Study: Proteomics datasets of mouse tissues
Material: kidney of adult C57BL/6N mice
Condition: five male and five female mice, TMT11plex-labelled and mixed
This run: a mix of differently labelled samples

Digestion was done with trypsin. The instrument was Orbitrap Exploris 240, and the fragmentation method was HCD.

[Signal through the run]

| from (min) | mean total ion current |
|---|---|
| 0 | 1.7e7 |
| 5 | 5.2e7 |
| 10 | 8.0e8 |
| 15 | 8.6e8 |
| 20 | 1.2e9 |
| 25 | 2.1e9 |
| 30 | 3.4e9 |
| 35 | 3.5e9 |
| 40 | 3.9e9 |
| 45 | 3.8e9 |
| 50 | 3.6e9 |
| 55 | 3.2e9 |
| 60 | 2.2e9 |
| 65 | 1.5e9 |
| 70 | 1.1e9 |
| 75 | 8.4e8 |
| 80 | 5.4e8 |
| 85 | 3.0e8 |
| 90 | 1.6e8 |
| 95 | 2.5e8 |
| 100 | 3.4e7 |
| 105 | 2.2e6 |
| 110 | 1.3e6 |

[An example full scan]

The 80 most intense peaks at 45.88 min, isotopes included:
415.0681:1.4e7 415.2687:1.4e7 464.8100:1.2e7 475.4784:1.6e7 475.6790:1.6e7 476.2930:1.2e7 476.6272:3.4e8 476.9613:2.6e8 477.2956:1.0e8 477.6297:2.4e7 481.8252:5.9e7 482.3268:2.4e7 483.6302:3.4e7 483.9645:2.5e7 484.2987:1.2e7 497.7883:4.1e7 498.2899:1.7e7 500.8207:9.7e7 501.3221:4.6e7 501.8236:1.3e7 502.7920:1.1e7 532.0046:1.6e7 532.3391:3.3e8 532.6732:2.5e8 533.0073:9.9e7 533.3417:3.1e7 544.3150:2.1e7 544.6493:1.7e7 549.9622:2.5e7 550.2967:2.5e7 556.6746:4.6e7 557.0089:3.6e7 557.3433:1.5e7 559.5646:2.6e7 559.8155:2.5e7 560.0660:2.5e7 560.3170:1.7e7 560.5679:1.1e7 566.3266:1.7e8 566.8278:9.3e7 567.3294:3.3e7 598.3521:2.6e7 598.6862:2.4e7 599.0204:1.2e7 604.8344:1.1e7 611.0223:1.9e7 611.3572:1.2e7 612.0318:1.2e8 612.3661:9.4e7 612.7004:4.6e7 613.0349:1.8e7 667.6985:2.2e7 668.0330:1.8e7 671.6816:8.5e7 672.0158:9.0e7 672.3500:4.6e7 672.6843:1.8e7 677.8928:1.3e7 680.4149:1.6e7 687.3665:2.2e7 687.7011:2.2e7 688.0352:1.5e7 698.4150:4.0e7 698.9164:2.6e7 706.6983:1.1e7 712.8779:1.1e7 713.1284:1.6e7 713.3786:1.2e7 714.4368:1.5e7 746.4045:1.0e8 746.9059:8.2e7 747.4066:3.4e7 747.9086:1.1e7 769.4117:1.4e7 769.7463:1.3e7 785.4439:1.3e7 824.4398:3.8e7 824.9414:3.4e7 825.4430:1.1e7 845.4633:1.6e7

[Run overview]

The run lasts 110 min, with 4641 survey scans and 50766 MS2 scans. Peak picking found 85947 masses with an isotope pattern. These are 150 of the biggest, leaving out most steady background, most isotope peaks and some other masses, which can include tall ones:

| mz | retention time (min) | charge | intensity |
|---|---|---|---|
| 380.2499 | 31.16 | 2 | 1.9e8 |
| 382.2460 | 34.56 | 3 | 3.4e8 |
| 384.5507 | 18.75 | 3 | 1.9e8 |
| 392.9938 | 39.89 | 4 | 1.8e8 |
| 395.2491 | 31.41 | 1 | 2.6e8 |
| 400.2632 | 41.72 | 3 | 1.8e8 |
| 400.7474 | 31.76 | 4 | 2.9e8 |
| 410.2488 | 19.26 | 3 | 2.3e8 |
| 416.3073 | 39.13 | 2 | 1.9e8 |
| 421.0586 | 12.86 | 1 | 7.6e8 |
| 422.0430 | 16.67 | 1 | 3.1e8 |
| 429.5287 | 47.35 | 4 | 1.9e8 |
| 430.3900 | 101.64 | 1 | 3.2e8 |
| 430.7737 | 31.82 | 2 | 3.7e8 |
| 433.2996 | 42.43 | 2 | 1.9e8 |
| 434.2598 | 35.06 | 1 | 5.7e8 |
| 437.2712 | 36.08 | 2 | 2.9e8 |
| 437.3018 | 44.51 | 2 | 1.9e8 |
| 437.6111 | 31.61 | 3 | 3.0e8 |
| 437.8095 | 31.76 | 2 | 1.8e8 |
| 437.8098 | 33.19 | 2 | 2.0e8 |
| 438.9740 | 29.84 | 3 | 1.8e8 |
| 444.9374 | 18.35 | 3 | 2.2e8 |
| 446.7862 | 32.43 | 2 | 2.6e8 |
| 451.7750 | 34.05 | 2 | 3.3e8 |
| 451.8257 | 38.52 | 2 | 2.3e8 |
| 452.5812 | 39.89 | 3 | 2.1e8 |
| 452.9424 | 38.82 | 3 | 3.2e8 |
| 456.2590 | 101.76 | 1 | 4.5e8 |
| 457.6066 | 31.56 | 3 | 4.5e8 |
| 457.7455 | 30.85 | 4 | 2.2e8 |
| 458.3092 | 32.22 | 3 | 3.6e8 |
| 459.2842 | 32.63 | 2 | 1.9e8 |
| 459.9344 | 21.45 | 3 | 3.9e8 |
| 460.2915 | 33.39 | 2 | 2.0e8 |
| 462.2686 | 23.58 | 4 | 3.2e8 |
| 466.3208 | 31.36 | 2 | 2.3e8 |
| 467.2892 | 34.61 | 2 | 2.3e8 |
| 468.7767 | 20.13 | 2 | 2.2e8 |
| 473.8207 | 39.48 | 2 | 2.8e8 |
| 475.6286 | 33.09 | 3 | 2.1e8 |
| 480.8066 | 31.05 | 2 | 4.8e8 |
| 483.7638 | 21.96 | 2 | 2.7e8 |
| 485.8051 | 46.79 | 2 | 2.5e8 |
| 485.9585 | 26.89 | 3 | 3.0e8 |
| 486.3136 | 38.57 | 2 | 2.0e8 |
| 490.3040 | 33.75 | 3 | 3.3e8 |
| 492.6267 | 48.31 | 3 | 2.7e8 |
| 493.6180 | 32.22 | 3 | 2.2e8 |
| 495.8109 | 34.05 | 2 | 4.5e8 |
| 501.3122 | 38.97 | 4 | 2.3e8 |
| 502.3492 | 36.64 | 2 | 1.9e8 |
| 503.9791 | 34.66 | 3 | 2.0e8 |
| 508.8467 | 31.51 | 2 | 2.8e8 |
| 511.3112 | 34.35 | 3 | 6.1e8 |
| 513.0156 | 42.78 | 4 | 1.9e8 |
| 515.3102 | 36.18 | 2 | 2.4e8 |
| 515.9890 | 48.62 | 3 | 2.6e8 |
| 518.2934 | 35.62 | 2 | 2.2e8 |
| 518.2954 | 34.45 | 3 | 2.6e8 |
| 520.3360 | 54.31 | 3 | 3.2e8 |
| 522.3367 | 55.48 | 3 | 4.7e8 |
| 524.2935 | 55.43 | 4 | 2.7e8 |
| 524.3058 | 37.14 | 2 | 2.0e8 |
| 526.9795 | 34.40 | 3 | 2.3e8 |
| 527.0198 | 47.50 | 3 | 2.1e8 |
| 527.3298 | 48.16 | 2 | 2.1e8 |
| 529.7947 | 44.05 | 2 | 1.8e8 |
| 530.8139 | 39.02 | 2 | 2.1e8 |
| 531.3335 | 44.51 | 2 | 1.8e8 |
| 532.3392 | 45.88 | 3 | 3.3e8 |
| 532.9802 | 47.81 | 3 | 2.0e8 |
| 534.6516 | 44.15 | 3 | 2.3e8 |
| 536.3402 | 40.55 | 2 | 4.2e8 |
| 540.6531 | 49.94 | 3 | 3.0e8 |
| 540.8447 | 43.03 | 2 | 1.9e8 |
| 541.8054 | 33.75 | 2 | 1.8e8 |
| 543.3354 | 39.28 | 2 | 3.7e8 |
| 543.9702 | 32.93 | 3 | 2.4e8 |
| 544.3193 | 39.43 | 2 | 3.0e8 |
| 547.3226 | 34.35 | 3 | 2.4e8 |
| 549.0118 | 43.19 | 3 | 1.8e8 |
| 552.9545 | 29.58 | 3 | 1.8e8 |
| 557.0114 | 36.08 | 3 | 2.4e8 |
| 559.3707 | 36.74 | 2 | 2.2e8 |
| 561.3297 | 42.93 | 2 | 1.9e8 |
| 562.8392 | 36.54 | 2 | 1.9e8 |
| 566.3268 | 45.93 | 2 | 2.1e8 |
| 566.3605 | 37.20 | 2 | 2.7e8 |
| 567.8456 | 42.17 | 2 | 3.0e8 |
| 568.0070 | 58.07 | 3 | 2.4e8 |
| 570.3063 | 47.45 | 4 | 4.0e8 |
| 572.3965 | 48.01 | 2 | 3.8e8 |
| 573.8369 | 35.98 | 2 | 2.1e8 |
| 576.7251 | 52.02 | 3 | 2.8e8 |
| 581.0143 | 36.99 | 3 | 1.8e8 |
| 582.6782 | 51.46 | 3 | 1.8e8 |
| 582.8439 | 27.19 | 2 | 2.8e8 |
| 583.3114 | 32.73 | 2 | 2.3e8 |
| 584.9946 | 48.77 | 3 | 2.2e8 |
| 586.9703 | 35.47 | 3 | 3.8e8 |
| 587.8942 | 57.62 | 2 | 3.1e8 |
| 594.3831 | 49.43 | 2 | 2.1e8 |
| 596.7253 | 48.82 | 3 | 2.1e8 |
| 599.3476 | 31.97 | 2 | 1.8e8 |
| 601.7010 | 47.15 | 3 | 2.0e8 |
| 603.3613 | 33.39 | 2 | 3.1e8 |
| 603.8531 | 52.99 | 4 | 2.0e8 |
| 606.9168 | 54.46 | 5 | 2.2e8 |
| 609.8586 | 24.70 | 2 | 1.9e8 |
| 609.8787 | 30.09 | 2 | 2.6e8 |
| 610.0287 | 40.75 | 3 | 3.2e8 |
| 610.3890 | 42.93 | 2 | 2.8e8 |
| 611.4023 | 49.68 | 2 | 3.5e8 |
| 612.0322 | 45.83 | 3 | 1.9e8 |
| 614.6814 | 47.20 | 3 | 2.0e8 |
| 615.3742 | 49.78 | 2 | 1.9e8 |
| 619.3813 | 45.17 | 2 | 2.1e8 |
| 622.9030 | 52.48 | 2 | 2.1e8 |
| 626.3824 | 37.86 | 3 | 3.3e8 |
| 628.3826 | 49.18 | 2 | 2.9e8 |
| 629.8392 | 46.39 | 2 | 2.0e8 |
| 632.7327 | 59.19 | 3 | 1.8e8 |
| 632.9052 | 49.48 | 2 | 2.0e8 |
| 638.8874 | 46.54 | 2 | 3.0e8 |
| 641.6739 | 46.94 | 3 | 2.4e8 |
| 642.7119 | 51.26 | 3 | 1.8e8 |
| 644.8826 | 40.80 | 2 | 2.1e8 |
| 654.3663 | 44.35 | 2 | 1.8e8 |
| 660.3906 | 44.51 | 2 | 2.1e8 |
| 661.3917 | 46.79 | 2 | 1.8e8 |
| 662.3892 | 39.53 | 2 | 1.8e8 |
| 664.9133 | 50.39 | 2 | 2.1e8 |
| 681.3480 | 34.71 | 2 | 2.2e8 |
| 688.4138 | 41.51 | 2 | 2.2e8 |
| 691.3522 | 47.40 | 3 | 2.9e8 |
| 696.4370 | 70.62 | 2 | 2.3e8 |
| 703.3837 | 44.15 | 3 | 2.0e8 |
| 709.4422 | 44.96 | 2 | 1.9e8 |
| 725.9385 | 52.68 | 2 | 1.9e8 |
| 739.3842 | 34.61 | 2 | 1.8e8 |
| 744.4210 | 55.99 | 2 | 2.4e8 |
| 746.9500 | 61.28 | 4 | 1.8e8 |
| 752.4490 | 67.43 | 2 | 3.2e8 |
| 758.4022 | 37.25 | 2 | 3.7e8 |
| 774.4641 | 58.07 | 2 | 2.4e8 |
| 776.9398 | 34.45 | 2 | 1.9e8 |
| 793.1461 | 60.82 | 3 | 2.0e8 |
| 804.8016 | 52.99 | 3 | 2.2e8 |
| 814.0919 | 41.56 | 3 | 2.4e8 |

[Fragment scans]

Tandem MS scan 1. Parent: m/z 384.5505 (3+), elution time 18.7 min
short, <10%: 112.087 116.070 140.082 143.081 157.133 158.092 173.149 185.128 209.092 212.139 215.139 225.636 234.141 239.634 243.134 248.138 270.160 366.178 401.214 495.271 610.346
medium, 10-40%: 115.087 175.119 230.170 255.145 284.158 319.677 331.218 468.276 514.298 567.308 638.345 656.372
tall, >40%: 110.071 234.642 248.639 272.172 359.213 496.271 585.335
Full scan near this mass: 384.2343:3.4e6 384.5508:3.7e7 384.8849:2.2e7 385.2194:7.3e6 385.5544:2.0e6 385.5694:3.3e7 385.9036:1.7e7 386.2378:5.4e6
Peak identities: y1 +R (175.119); y2 +P (272.172); y3 +E (401.214); y4 +L (514.298); y5 +A (585.335); y6 +A (656.372); b1 +(+229.16)-E (359.213); b2 +H (496.271); b2²⁺ (248.639); b3 +A (567.308); b3²⁺ (284.158); b4 +A (638.345); b4²⁺ (319.677); y1-NH3 (158.092); y2-NH3 (255.145); b2-H2O²⁺ (239.634); a1 (331.218); a2 (468.276); a4 (610.346); internal AA-CO (115.087); internal AA (143.081); internal AL-CO (157.133); internal AL (185.128); internal LE-CO (215.139); internal LE (243.134); immonium H (110.071); immonium R-NH3 (112.087); tag ion (230.170)
Peptide: (+229.16)-EHAALEPR
Match confidence: 0.99
Protein: Aconitate hydratase, mitochondrial (Aco2, Q99KI0)

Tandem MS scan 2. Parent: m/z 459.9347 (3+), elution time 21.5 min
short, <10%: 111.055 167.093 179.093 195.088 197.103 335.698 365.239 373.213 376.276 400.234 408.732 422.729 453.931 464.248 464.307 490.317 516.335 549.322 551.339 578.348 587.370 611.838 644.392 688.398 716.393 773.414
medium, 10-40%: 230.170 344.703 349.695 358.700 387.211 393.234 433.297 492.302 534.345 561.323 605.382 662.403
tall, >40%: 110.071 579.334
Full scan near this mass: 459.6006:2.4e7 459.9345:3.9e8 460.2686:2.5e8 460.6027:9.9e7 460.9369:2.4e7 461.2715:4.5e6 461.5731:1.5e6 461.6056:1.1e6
Peak identities: y1 +K(+229.16) (376.276); y2 +G (433.297); y3 +T (534.345); y4 +A (605.382); y5 +G (662.403); y6²⁺ +H (400.234); b1 +(+229.16)-Y (393.234); b2 +V (492.302); b3 +S (579.334); b4 +H (716.393); b4²⁺ (358.700); b5 +G (773.414); b5²⁺ (387.211); b6²⁺ +A (422.729); y3-H2O (516.335); y4-H2O (587.370); y5-H2O (644.392); b3-H2O (561.323); b4-H2O²⁺ (349.695); b7-H2O²⁺ (464.248); a1 (365.239); a2 (464.307); a3 (551.339); a4 (688.398); precursor-H2O³⁺ (453.931); internal HG-CO (167.093); internal HG (195.088); immonium H (110.071); tag ion (230.170)
Peptide: (+229.16)-YVSHGATGK(+229.16)
Match confidence: 0.99
Protein: Argininosuccinate synthase (Ass1, P16460)

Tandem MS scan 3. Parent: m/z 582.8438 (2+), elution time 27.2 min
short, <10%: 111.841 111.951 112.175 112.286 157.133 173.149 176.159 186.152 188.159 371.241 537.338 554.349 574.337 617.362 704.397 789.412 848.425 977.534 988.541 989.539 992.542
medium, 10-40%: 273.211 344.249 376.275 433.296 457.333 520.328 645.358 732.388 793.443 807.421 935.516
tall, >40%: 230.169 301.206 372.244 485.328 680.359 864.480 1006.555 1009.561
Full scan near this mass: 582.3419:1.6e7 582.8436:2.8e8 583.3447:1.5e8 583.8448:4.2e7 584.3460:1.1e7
Peak identities: y1 +K(+229.16) (376.275); y2 +G (433.296); y3 +S (520.328); y4 +C(+57.02) (680.359); y5 +I (793.443); y6 +A (864.480); b1 +(+229.16)-A (301.206); b2 +A (372.244); b3 +I (485.328); b4 +C(+57.02) (645.358); b5 +S (732.388); b6 +G (789.412); a1 (273.211); a2 (344.249); a3 (457.333); a4 (617.362); a5 (704.397); tag ion (230.169)
Peptide: (+229.16)-AAIC(+57.02)SGK(+229.16)
Match confidence: 0.99
Protein: Glyceraldehyde-3-phosphate dehydrogenase (Gapdh, P16858)

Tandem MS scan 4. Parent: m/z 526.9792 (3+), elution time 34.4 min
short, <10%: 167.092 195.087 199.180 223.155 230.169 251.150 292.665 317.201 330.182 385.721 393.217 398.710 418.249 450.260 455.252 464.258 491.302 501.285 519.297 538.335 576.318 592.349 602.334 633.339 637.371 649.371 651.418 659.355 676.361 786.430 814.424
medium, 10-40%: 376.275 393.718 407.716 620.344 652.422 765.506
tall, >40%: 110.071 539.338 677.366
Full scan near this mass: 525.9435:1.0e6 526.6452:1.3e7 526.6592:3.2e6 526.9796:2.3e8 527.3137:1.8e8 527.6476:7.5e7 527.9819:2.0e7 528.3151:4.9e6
Peak identities: y1 +K(+229.16) (376.275); y2 +Y (539.338); y3 +I (652.422); y4 +L (765.506); b1 +(+229.16)-S (317.201); b2 +T (418.249); b3 +T (519.297); b4 +T (620.344); b5 +G (677.366); b6 +H (814.424); b6²⁺ (407.716); b7²⁺ +L (464.258); b9²⁺ +IY (602.334); b3-H2O (501.285); b5-H2O (659.355); b6-H2O²⁺ (398.710); b7-H2O²⁺ (455.252); a3 (491.302); a4 (592.349); a5 (649.371); a6 (786.430); internal GH-CO (167.092); internal GH (195.087); internal HL-CO (223.155); internal HL (251.150); immonium H (110.071); tag ion (230.169)
Peptide: (+229.16)-STTTGHLIYK(+229.16)
Match confidence: 0.99
Protein: Elongation factor 1-alpha 1 (Eef1a1, P10126) (or a close relative)

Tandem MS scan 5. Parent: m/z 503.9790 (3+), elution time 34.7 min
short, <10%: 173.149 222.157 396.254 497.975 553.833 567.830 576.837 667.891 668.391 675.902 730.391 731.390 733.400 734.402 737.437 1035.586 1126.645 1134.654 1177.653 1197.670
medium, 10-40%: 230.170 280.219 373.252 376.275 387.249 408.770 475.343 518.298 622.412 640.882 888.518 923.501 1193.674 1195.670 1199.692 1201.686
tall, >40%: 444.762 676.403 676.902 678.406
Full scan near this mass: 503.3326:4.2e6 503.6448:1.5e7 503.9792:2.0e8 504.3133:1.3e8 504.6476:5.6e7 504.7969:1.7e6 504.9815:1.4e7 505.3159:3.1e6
Peak identities: y1 +K(+229.16) (376.275); y2 +V (475.343); y3 +F (622.412); y4 +D (737.437); y6 +GE (923.501); b3²⁺ +(+229.16)-K(+229.16)GE (387.249); b4 +D (888.518); b4²⁺ (444.762); b5 +F (1035.586); b5²⁺ (518.298); b6 +V (1134.654); b6²⁺ (567.830); precursor-H2O³⁺ (497.975); tag ion (230.170)
Peptide: (+229.16)-K(+229.16)GEDFVK(+229.16)
Match confidence: 0.99
Protein: Malate dehydrogenase, mitochondrial (Mdh2, P08249)

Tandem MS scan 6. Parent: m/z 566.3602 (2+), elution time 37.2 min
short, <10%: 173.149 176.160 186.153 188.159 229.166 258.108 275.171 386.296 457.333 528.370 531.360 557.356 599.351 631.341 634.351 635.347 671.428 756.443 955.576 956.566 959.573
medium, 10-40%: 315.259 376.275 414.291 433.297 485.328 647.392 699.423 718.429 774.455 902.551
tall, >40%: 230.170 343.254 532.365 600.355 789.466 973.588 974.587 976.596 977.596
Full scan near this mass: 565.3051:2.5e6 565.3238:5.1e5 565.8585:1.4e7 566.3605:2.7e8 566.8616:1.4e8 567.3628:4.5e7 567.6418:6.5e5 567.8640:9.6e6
Peak identities: y1 +K(+229.16) (376.275); y2 +G (433.297); y3 +V (532.365); y4 +D (647.392); y5 +A (718.429); y6 +A (789.466); b1 +(+229.16)-L (343.254); b2 +A (414.291); b3 +A (485.328); b4 +D (600.355); b5 +V (699.423); b6 +G (756.443); a1 (315.259); a2 (386.296); a3 (457.333); a5 (671.428); precursor-H2O²⁺ (557.356); internal AAD (258.108); tag ion (230.170)
Peptide: (+229.16)-LAADVGK(+229.16)
Match confidence: 0.99
Protein: ADP/ATP translocase 2 (Slc25a5, P51881) (or a close relative)

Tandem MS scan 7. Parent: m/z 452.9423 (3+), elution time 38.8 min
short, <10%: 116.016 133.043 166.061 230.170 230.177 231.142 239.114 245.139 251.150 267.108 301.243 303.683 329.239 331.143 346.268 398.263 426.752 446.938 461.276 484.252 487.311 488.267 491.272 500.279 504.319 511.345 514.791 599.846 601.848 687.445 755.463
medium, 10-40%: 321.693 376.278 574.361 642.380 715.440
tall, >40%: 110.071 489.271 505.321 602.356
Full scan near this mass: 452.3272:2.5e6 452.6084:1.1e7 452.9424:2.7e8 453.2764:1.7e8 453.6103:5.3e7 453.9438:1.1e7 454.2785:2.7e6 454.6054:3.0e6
Peak identities: y1 +K(+229.16) (376.278); y2 +E (505.321); y3 +H (642.380); y3²⁺ (321.693); y4 +L (755.463); y6²⁺ +C(+57.02)L (514.791); b1 +(+229.16)-V (329.239); b2 +C(+57.02) (489.271); b3 +L (602.356); b4 +L (715.440); b5²⁺ +H (426.752); b6²⁺ +E (491.272); y2-H2O (487.311); a1 (301.243); a2 (461.276); a3 (574.361); a4 (687.445); precursor-H2O³⁺ (446.938); internal HE-CO (239.114); internal LH (251.150); internal HE (267.108); immonium H (110.071); immonium C(cam) (133.043); tag ion (230.170)
Peptide: (+229.16)-VC(+57.02)LLHEK(+229.16)
Match confidence: 0.99
Protein: Albumin (Alb, P07724)

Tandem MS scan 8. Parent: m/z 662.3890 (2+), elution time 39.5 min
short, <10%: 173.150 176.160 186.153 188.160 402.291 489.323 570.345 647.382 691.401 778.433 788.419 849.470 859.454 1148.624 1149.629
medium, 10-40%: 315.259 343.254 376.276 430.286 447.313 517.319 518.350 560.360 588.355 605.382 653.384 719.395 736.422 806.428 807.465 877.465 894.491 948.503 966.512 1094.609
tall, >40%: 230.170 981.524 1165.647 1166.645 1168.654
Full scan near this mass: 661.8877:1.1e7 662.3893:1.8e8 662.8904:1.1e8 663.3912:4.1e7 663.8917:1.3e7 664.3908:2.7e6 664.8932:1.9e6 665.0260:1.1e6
Peak identities: y1 +K(+229.16) (376.276); y2 +A (447.313); y3 +A (518.350); y4 +S (605.382); y5 +M (736.422); y6 +A (807.465); y7 +S (894.491); y8 +S (981.524); b1 +(+229.16)-L (343.254); b2 +S (430.286); b3 +S (517.319); b4 +A (588.355); b5 +M (719.395); b6 +S (806.428); b7 +A (877.465); b8 +A (948.503); b4-H2O (570.345); b6-H2O (788.419); b7-H2O (859.454); a1 (315.259); a2 (402.291); a3 (489.323); a4 (560.360); a5 (691.401); a6 (778.433); a7 (849.470); precursor-H2O²⁺ (653.384); tag ion (230.170)
Peptide: (+229.16)-LSSAMSAAK(+229.16)
Match confidence: 0.99
Protein: Malate dehydrogenase, cytoplasmic (Mdh1, P14152)

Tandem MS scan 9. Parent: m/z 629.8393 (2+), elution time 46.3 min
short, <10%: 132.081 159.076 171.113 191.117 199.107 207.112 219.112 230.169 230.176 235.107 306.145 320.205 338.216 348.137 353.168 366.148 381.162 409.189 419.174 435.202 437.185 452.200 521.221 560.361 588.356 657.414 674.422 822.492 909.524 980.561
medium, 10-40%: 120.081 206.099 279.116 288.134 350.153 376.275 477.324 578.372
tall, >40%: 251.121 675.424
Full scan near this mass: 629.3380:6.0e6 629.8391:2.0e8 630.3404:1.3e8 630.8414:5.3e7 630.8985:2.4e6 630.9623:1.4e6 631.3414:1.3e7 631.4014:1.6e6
Peak identities: y1 +K(+229.16) (376.275); y2 +T (477.324); y3 +T (578.372); y4 +P (675.424); y4²⁺ (338.216); y5 +F (822.492); y6 +S (909.524); y7 +A (980.561); b2 +MF (279.116); b3 +A (350.153); b4 +S (437.185); y3-H2O (560.361); y4-H2O (657.414); b4-H2O (419.174); a2 (251.121); a4 (409.189); internal AS (159.076); internal PT-CO (171.113); internal FA-CO (191.117); internal PT (199.107); internal SF-CO (207.112); internal FA (219.112); internal SF (235.107); internal FAS-H2O (288.134); internal FAS (306.145); immonium F (120.081); tag ion (230.169)
Peptide: MFASFPTTK(+229.16)
Match confidence: 0.99
Protein: Hemoglobin subunit alpha (Hba, P01942) (or a close relative)

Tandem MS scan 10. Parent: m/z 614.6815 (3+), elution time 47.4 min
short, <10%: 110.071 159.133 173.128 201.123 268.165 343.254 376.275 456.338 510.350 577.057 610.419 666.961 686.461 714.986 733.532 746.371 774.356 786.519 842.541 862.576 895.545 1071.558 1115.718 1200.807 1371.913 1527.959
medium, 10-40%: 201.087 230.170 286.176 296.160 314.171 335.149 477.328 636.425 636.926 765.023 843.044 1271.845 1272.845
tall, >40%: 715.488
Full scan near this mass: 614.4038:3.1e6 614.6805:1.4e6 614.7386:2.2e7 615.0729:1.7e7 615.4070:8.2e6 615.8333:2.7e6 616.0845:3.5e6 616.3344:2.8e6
Peak identities: y1 +K(+229.16) (376.275); b5 (746.371); immonium H (110.071); tag ion (230.170)
Peptide: (+229.16)-DLAGC(+57.02)IHGLSNVK(+229.16)
Match confidence: 0.60
Runners-up: something else, probability 0.40
Protein: Isocitrate dehydrogenase [NADP], mitochondrial (Idh2, P54071), if the peptide is right

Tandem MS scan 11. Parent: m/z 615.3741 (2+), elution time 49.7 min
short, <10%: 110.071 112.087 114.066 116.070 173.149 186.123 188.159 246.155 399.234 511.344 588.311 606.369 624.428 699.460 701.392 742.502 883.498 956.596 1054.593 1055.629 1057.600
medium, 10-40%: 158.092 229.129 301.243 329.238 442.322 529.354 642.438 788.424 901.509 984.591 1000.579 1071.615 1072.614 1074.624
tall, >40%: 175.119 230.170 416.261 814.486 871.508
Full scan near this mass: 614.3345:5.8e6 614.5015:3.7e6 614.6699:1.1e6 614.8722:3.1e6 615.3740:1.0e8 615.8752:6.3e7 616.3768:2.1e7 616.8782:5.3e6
Peak identities: y1 +R (175.119); y2 +A (246.155); y4 +GI (416.261); y6 +GD (588.311); y7 +I (701.392); y8 +S (788.424); y9 +L (901.509); b1 +(+229.16)-V (329.238); b2 +L (442.322); b3 +S (529.354); b4 +I (642.438); b5 +G (699.460); b6 +D (814.486); b7 +G (871.508); b8 +I (984.591); b9 +A (1055.629); y1-NH3 (158.092); y2-NH3 (229.129); y4-NH3 (399.234); y9-H2O (883.498); b3-H2O (511.344); b4-H2O (624.428); a1 (301.243); a8 (956.596); precursor-H2O²⁺ (606.369); immonium R-NH3 (112.087); tag ion (230.170)
Peptide: (+229.16)-VLSIGDGIAR
Match confidence: 0.99
Protein: ATP synthase F(1) complex subunit alpha, mitochondrial (Atp5f1a, Q03265)

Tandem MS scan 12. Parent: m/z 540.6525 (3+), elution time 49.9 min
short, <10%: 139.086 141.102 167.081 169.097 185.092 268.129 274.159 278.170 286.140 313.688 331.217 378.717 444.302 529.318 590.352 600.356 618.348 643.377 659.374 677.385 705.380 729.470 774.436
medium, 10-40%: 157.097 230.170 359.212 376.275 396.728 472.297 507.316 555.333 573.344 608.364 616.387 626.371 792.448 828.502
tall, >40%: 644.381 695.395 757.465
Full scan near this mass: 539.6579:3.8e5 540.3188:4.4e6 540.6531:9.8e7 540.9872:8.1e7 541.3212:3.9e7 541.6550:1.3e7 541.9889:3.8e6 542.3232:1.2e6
Peak identities: y1 +K(+229.16) (376.275); y2 +M (507.316); y3 +T (608.364); y4 +S (695.395); y5 +P (792.448); y5²⁺ (396.728); b1 +(+229.16)-E (359.212); b2 +I (472.297); b3 +T (573.344); b4 +A (644.381); b5 +L (757.465); b6 +A (828.502); y3-H2O (590.352); y4-H2O (677.385); y5-H2O (774.436); b3-H2O (555.333); b4-H2O (626.371); a1 (331.217); a2 (444.302); a4 (616.387); a5 (729.470); internal AP-CO (141.102); internal PS-CO (157.097); internal PS-H2O (167.081); internal AP (169.097); internal PS (185.092); internal PST-H2O (268.129); internal PST (286.140); tag ion (230.170)
Peptide: (+229.16)-EITALAPSTMK(+229.16)
Match confidence: 0.99
Protein: Actin, cytoplasmic 2 (Actg1, P63260) (or a close relative)

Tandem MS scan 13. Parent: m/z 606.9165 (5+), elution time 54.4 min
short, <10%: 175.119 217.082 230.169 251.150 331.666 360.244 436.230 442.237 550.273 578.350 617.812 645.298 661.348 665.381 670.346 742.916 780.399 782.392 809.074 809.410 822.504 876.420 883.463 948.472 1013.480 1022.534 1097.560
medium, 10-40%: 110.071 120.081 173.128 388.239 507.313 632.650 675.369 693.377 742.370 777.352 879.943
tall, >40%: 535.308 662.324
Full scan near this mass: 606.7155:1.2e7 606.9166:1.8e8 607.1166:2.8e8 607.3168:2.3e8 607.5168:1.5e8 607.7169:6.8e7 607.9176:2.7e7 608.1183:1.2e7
Peak identities: y1 +R (175.119); y3 +NF (436.230); y5 +PE (662.324); y5²⁺ (331.666); y6 +D (777.352); y7 +V (876.420); y8 +H (1013.480); y12²⁺ (879.943); y13²⁺ +H (948.472); y13³⁺ (632.650); y14³⁺ +L (670.346); y16³⁺ +SE (742.370); y18³⁺ +SL (809.074); b2 +(+229.16)-GT (388.239); b3 +F (535.308); b5 +AS (693.377); b8 +LSE (1022.534); y5-NH3 (645.298); b5-H2O (675.369); a2 (360.244); a3 (507.313); a5 (665.381); internal SE (217.082); internal LH (251.150); immonium H (110.071); immonium F (120.081); tag ion (230.169); y18³⁺+i (809.410)
Peptide: (+229.16)-GTFASLSELHC(+57.02)DK(+229.16)LHVDPENFR
Match confidence: 0.99
Protein: Hemoglobin subunit beta-1 (Hbb-b1, P02088) (or a close relative)

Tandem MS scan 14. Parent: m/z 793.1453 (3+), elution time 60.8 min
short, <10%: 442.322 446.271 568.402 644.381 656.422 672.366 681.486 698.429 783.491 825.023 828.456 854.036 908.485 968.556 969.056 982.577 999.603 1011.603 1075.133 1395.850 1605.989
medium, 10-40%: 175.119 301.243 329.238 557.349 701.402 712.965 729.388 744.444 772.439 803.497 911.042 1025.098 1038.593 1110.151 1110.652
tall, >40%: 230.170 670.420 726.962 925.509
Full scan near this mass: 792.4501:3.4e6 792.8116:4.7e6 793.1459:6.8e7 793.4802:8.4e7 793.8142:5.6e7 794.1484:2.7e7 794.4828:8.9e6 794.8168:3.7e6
Peak identities: y1 +R (175.119); y4 +TLG (446.271); y6 +PE (672.366); y7 +G (729.388); y8 +V (828.456); y9 +P (925.509); y10 +I (1038.593); y11 +K(+229.16) (1395.850); y11²⁺ (698.429); y13 +PI (1605.989); y13²⁺ (803.497); y16²⁺ +SGA (911.042); y17²⁺ +D (968.556); y18²⁺ +L (1025.098); b1 +(+229.16)-V (329.238); b2 +L (442.322); b3 +D (557.349); b4 +S (644.381); b5 +G (701.402); b6 +A (772.439); b8 +PI (982.577); b9²⁺ +K(+229.16) (670.420); b10²⁺ +I (726.962); b12²⁺ +PV (825.023); y9-NH3 (908.485); a1 (301.243); a6 (744.444); internal PIK(+229.16) (568.402); internal PIK(+229.16)I (681.486); tag ion (230.170); y17²⁺+i (969.056)
Peptide: (+229.16)-VLDSGAPIK(+229.16)IPVGPETLGR
Match confidence: 0.99
Protein: ATP synthase F(1) complex catalytic subunit beta, mitochondrial (Atp5f1b, P56480)

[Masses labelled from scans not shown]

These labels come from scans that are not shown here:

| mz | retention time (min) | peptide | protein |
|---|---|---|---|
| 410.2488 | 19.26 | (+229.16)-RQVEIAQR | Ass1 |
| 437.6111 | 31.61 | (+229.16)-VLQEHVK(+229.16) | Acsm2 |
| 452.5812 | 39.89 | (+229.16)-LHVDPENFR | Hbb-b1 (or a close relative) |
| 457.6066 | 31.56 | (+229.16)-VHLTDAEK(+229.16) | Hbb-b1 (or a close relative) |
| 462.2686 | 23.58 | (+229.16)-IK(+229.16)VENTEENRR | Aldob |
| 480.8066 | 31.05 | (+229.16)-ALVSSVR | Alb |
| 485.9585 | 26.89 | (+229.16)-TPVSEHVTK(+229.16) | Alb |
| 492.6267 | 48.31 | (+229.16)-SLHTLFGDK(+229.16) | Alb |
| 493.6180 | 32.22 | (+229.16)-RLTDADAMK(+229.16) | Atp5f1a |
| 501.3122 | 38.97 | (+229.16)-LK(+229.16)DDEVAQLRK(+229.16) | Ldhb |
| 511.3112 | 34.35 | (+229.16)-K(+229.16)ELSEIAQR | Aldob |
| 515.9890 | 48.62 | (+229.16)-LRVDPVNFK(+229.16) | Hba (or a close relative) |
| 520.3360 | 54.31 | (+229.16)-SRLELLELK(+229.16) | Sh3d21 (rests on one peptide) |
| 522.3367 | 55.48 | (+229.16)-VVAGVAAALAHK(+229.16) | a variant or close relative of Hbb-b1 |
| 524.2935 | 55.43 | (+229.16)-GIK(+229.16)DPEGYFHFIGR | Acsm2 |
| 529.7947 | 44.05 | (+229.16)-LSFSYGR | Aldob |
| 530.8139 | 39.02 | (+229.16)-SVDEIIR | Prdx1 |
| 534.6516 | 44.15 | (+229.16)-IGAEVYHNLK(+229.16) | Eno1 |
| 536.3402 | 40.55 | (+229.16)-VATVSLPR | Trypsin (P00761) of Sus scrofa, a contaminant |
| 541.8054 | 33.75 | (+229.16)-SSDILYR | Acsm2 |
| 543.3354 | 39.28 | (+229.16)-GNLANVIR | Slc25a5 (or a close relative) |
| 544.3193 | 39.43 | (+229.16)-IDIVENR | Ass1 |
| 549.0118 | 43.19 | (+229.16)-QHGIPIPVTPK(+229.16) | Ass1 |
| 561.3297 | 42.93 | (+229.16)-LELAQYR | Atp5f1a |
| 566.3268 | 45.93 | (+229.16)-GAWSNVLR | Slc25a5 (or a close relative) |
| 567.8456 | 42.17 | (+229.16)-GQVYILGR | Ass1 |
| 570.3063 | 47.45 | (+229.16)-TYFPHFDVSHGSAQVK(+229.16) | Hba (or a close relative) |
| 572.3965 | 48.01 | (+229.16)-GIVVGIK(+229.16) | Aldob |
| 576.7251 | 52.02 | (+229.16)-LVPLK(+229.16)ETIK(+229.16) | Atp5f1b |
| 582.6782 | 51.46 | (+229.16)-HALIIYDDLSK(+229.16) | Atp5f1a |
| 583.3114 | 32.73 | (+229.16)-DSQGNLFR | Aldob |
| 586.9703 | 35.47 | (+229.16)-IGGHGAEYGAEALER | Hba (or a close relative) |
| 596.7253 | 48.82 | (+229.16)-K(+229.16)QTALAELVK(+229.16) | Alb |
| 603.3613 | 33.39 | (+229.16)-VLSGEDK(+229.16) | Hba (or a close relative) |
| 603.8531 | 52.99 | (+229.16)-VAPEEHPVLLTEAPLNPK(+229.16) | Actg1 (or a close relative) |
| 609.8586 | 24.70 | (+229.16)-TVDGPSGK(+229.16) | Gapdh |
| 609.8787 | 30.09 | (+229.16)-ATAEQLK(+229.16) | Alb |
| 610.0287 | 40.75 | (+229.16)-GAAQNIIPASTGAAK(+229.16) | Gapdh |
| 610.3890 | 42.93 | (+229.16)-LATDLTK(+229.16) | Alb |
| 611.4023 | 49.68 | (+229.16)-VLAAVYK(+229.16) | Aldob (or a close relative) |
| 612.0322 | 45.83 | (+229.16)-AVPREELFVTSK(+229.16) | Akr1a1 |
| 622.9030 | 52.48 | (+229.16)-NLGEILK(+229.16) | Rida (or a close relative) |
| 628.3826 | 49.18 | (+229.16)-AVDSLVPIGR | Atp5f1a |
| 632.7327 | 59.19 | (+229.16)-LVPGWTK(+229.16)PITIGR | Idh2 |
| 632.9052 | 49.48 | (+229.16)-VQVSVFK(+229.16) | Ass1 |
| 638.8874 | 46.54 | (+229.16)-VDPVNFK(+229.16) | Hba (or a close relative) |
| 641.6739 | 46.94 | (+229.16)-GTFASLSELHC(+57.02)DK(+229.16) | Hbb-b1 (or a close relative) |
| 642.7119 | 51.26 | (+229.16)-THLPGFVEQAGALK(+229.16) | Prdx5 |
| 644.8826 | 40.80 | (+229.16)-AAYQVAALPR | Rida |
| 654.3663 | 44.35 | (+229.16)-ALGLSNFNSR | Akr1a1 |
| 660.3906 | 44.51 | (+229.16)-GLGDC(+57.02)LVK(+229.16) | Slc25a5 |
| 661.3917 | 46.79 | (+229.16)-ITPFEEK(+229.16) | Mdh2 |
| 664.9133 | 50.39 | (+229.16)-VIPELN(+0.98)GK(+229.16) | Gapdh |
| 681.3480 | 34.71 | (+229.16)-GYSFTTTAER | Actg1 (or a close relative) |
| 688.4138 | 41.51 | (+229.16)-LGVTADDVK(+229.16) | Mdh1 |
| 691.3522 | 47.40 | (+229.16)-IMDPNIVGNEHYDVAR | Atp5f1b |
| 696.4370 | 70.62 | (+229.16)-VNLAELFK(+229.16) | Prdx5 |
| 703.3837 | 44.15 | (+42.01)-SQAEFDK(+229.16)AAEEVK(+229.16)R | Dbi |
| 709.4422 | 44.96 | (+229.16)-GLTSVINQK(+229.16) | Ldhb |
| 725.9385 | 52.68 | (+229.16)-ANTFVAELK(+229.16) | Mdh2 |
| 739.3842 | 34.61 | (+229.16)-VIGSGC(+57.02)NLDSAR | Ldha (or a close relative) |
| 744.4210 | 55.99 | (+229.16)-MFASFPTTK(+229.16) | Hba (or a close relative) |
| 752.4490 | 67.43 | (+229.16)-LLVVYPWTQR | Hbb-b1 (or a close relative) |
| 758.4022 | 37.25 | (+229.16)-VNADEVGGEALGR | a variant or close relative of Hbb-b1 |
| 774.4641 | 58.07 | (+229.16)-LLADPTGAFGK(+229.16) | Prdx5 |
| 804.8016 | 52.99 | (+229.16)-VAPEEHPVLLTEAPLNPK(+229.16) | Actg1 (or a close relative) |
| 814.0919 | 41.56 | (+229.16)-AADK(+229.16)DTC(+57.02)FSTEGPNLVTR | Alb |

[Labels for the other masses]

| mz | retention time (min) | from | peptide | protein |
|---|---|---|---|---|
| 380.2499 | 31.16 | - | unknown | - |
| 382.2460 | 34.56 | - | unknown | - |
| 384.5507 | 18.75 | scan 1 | (+229.16)-EHAALEPR | Aco2 |
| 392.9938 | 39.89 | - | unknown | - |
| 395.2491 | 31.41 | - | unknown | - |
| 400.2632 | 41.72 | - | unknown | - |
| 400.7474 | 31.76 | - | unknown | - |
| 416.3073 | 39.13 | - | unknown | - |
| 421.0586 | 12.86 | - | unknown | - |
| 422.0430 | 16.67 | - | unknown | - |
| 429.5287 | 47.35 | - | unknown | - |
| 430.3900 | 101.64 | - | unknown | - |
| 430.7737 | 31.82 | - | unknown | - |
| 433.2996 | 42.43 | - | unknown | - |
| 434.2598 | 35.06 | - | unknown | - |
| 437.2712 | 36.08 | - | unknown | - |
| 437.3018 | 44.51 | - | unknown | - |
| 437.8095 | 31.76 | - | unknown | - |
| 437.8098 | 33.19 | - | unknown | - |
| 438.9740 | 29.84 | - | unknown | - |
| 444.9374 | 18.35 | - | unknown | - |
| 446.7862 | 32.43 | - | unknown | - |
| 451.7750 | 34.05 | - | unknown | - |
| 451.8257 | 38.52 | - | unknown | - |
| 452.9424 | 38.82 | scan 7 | (+229.16)-VC(+57.02)LLHEK(+229.16) | Alb |
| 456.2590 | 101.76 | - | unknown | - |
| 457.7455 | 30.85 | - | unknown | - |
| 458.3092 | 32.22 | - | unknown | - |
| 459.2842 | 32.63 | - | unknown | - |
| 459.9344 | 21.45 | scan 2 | (+229.16)-YVSHGATGK(+229.16) | Ass1 |
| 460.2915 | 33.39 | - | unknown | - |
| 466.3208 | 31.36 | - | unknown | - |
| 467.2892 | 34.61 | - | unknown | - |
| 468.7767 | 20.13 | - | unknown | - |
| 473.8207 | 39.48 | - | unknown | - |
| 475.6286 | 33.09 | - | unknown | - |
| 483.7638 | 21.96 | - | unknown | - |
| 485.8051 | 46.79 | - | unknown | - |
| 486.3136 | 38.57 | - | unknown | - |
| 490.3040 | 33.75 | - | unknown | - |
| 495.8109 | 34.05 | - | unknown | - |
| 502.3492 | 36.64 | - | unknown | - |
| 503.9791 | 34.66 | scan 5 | (+229.16)-K(+229.16)GEDFVK(+229.16) | Mdh2 |
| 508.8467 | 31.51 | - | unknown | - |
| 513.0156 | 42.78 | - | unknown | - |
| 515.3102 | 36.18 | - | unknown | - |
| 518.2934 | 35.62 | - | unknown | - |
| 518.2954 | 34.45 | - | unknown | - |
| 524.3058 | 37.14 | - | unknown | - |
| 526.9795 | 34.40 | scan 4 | (+229.16)-STTTGHLIYK(+229.16) | Eef1a1 (or a close relative) |
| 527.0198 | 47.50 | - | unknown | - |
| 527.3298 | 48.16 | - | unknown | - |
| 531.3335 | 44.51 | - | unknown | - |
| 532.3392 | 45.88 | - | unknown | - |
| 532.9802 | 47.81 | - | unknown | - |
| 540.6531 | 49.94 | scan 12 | (+229.16)-EITALAPSTMK(+229.16) | Actg1 (or a close relative) |
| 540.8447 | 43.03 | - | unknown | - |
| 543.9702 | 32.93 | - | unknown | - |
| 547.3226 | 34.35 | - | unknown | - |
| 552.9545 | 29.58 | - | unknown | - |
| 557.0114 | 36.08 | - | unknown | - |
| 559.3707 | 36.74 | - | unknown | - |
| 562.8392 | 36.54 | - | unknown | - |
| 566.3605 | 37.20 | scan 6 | (+229.16)-LAADVGK(+229.16) | Slc25a5 (or a close relative) |
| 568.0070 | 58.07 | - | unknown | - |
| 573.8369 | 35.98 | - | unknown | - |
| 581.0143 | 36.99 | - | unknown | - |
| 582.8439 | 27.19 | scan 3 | (+229.16)-AAIC(+57.02)SGK(+229.16) | Gapdh |
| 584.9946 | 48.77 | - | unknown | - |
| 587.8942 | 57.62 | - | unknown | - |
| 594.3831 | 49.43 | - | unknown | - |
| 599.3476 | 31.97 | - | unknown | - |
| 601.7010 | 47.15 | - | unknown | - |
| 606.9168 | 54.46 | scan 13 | (+229.16)-GTFASLSELHC(+57.02)DK(+229.16)LHVDPENFR | Hbb-b1 (or a close relative) |
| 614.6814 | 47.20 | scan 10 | (+229.16)-DLAGC(+57.02)IHGLSNVK(+229.16) (uncertain) | Idh2, if the peptide is right |
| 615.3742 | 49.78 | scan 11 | (+229.16)-VLSIGDGIAR | Atp5f1a |
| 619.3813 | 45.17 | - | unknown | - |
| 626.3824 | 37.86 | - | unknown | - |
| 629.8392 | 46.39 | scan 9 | MFASFPTTK(+229.16) | Hba (or a close relative) |
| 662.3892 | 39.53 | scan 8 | (+229.16)-LSSAMSAAK(+229.16) | Mdh1 |
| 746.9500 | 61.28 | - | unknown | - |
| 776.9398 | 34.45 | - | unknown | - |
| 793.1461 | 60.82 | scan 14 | (+229.16)-VLDSGAPIK(+229.16)IPVGPETLGR | Atp5f1b |

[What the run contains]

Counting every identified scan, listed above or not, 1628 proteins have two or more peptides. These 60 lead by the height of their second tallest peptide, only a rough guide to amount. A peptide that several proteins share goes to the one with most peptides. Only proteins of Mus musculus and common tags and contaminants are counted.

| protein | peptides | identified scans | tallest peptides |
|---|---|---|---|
| Hemoglobin subunit beta-1 (Hbb-b1, P02088) | 25 | 87 | 4.7e8 4.5e8 3.7e8 |
| Fructose-bisphosphate aldolase B (Aldob, Q91Y97) | 44 | 102 | 6.1e8 3.8e8 3.5e8 |
| Hemoglobin subunit alpha (Hba, P01942) | 21 | 72 | 4.0e8 3.8e8 3.1e8 |
| Actin, cytoplasmic 2 (Actg1, P63260) (or a close relative) | 43 | 114 | 4.1e8 3.4e8 3.0e8 |
| Albumin (Alb, P07724) | 71 | 196 | 4.8e8 3.2e8 3.0e8 |
| Argininosuccinate synthase (Ass1, P16460) | 49 | 126 | 3.9e8 3.0e8 3.0e8 |
| ATP synthase F(1) complex catalytic subunit beta, mitochondrial (Atp5f1b, P56480) | 43 | 135 | 2.9e8 2.8e8 2.0e8 |
| Glyceraldehyde-3-phosphate dehydrogenase (Gapdh, P16858) | 41 | 116 | 3.2e8 2.8e8 2.1e8 |
| Acyl-coenzyme A synthetase ACSM2, mitochondrial (Acsm2, Q8K0L3) | 49 | 141 | 3.0e8 2.7e8 1.8e8 |
| ADP/ATP translocase 2 (Slc25a5, P51881) | 43 | 78 | 3.7e8 2.7e8 2.1e8 |
| Peroxiredoxin-5, mitochondrial (Prdx5, P99029) | 17 | 58 | 2.4e8 2.3e8 1.8e8 |
| ATP synthase F(1) complex subunit alpha, mitochondrial (Atp5f1a, Q03265) | 56 | 135 | 2.9e8 2.2e8 2.2e8 |
| 2-iminobutanoate/2-iminopropanoate deaminase (Rida, P52760) | 16 | 35 | 2.1e8 2.1e8 1.4e8 |
| Malate dehydrogenase, mitochondrial (Mdh2, P08249) | 28 | 69 | 2.0e8 1.9e8 1.8e8 |
| L-lactate dehydrogenase B chain (Ldhb, P16125) | 26 | 61 | 2.3e8 1.9e8 1.8e8 |
| Aldo-keto reductase family 1 member A1 (Akr1a1, Q9JII6) | 35 | 100 | 1.9e8 1.8e8 1.6e8 |
| Isocitrate dehydrogenase [NADP], mitochondrial (Idh2, P54071) | 36 | 80 | 2.0e8 1.8e8 1.6e8 |
| Malate dehydrogenase, cytoplasmic (Mdh1, P14152) | 24 | 52 | 2.2e8 1.8e8 1.7e8 |
| Aconitate hydratase, mitochondrial (Aco2, Q99KI0) | 54 | 119 | 1.9e8 1.6e8 1.2e8 |
| Superoxide dismutase [Cu-Zn] (Sod1, P08228) | 14 | 30 | 1.6e8 1.6e8 1.1e8 |
| Elongation factor 1-alpha 1 (Eef1a1, P10126) | 36 | 87 | 2.3e8 1.5e8 1.4e8 |
| Peptidyl-prolyl cis-trans isomerase A (Ppia, P17742) | 15 | 39 | 1.7e8 1.5e8 1.4e8 |
| Sodium/potassium-transporting ATPase subunit alpha-1 (Atp1a1, Q8VDN2) | 67 | 126 | 1.4e8 1.3e8 1.2e8 |
| Catalase (Cat, P24270) | 48 | 95 | 1.5e8 1.3e8 1.2e8 |
| Fructose-1,6-bisphosphatase 1 (Fbp1, Q9QXD6) | 32 | 75 | 1.4e8 1.3e8 1.3e8 |
| Glutathione S-transferase Mu 1 (Gstm1, P10649) | 35 | 69 | 1.5e8 1.3e8 1.0e8 |
| Triosephosphate isomerase (Tpi1, P17751) | 26 | 64 | 1.5e8 1.3e8 1.3e8 |
| Peroxiredoxin-1 (Prdx1, P35700) | 26 | 50 | 2.1e8 1.3e8 1.3e8 |
| Trypsin (P00761, Sus scrofa), a common contaminant | 6 | 17 | 4.2e8 1.3e8 1.2e8 |
| Methylmalonate-semialdehyde/malonate-semialdehyde dehydrogenase [acylating], mitochondrial (Aldh6a1, Q9EQ20) | 45 | 92 | 1.4e8 1.2e8 1.1e8 |
| Alpha-enolase (Eno1, P17182) | 35 | 91 | 2.3e8 1.2e8 9.5e7 |
| Sorbitol dehydrogenase (Sord, Q64442) | 29 | 70 | 1.2e8 1.2e8 1.0e8 |
| Electron transfer flavoprotein subunit alpha, mitochondrial (Etfa, Q99LC5) | 30 | 63 | 1.3e8 1.2e8 9.5e7 |
| Nucleoside diphosphate kinase (Nme1nme2, E9PZF0) | 20 | 38 | 1.4e8 1.2e8 1.1e8 |
| Peroxisomal bifunctional enzyme (Ehhadh, Q9DBM2) | 58 | 114 | 1.2e8 1.1e8 1.1e8 |
| Acetyl-CoA acetyltransferase, mitochondrial (Acat1, Q8QZT1) | 36 | 76 | 1.4e8 1.1e8 9.6e7 |
| Carbonic anhydrase 2 (Ca2, P00920) | 17 | 37 | 1.2e8 1.1e8 6.9e7 |
| Acyl-CoA-binding protein (Dbi, P31786) | 13 | 20 | 2.0e8 1.1e8 7.7e7 |
| 60 kDa heat shock protein, mitochondrial (Hspd1, P63038) | 50 | 100 | 1.2e8 1.0e8 1.0e8 |
| Phosphoglycerate kinase 1 (Pgk1, P09411) | 39 | 82 | 1.1e8 1.0e8 9.8e7 |
| Aspartate aminotransferase, mitochondrial (Got2, P05202) | 35 | 70 | 1.4e8 1.0e8 1.0e8 |
| Medium-chain specific acyl-CoA dehydrogenase, mitochondrial (Acadm, P45952) | 35 | 69 | 1.7e8 1.0e8 9.9e7 |
| Glycine N-acyltransferase-like protein Keg1 (Keg1, Q9DCY0) | 25 | 64 | 1.5e8 1.0e8 9.9e7 |
| Superoxide dismutase [Mn], mitochondrial (Sod2, P09671) | 19 | 36 | 1.3e8 1.0e8 7.5e7 |
| 10 kDa heat shock protein, mitochondrial (Hspe1, Q64433) | 17 | 28 | 1.1e8 1.0e8 9.5e7 |
| Tubulin alpha-1A chain (Tuba1a, P68369) (or a close relative) | 31 | 59 | 1.1e8 9.8e7 7.3e7 |
| Isocitrate dehydrogenase [NADP] cytoplasmic (Idh1, O88844) | 42 | 74 | 9.9e7 9.7e7 8.0e7 |
| Aldo-keto reductase family 1 member C21 (Akr1c21, Q91WR5) | 22 | 47 | 1.0e8 9.7e7 7.5e7 |
| Tubulin beta-4B chain (Tubb4b, P68372) | 33 | 77 | 1.2e8 9.4e7 8.3e7 |
| Fructose-bisphosphate aldolase A (Aldoa, P05064) | 28 | 48 | 1.3e8 9.3e7 8.3e7 |
| Sodium/potassium-transporting ATPase subunit beta-1 (Atp1b1, P14094) | 20 | 34 | 1.2e8 9.3e7 9.1e7 |
| Cytochrome c oxidase subunit 4 isoform 1, mitochondrial (Cox4i1, P19783) | 10 | 15 | 1.0e8 9.3e7 5.0e7 |
| Solute carrier family 25 member 3 (Slc25a3, Q8VEM8) | 18 | 39 | 1.2e8 9.2e7 8.5e7 |
| Heat shock cognate 71 kDa protein (Hspa8, P63017) | 36 | 80 | 9.8e7 8.9e7 7.9e7 |
| Hydroxyacyl-coenzyme A dehydrogenase, mitochondrial (Hadh, Q61425) | 30 | 71 | 1.0e8 8.9e7 8.4e7 |
| Succinate dehydrogenase [ubiquinone] iron-sulfur subunit, mitochondrial (Sdhb, Q9CQA3) | 22 | 28 | 1.4e8 8.9e7 5.8e7 |
| Long-chain fatty acid transport protein 2 (Slc27a2, O35488) | 49 | 93 | 1.3e8 8.8e7 7.5e7 |
| Succinyl-CoA:3-ketoacid coenzyme A transferase 1, mitochondrial (Oxct1, Q9D0K2) | 28 | 67 | 9.3e7 8.7e7 6.3e7 |
| Delta-1-pyrroline-5-carboxylate dehydrogenase, mitochondrial (Aldh4a1, Q8CHT0) | 28 | 55 | 9.2e7 8.5e7 7.7e7 |
| Pyruvate carboxylase, mitochondrial (Pc, Q05920) | 78 | 132 | 8.9e7 8.4e7 6.8e7 |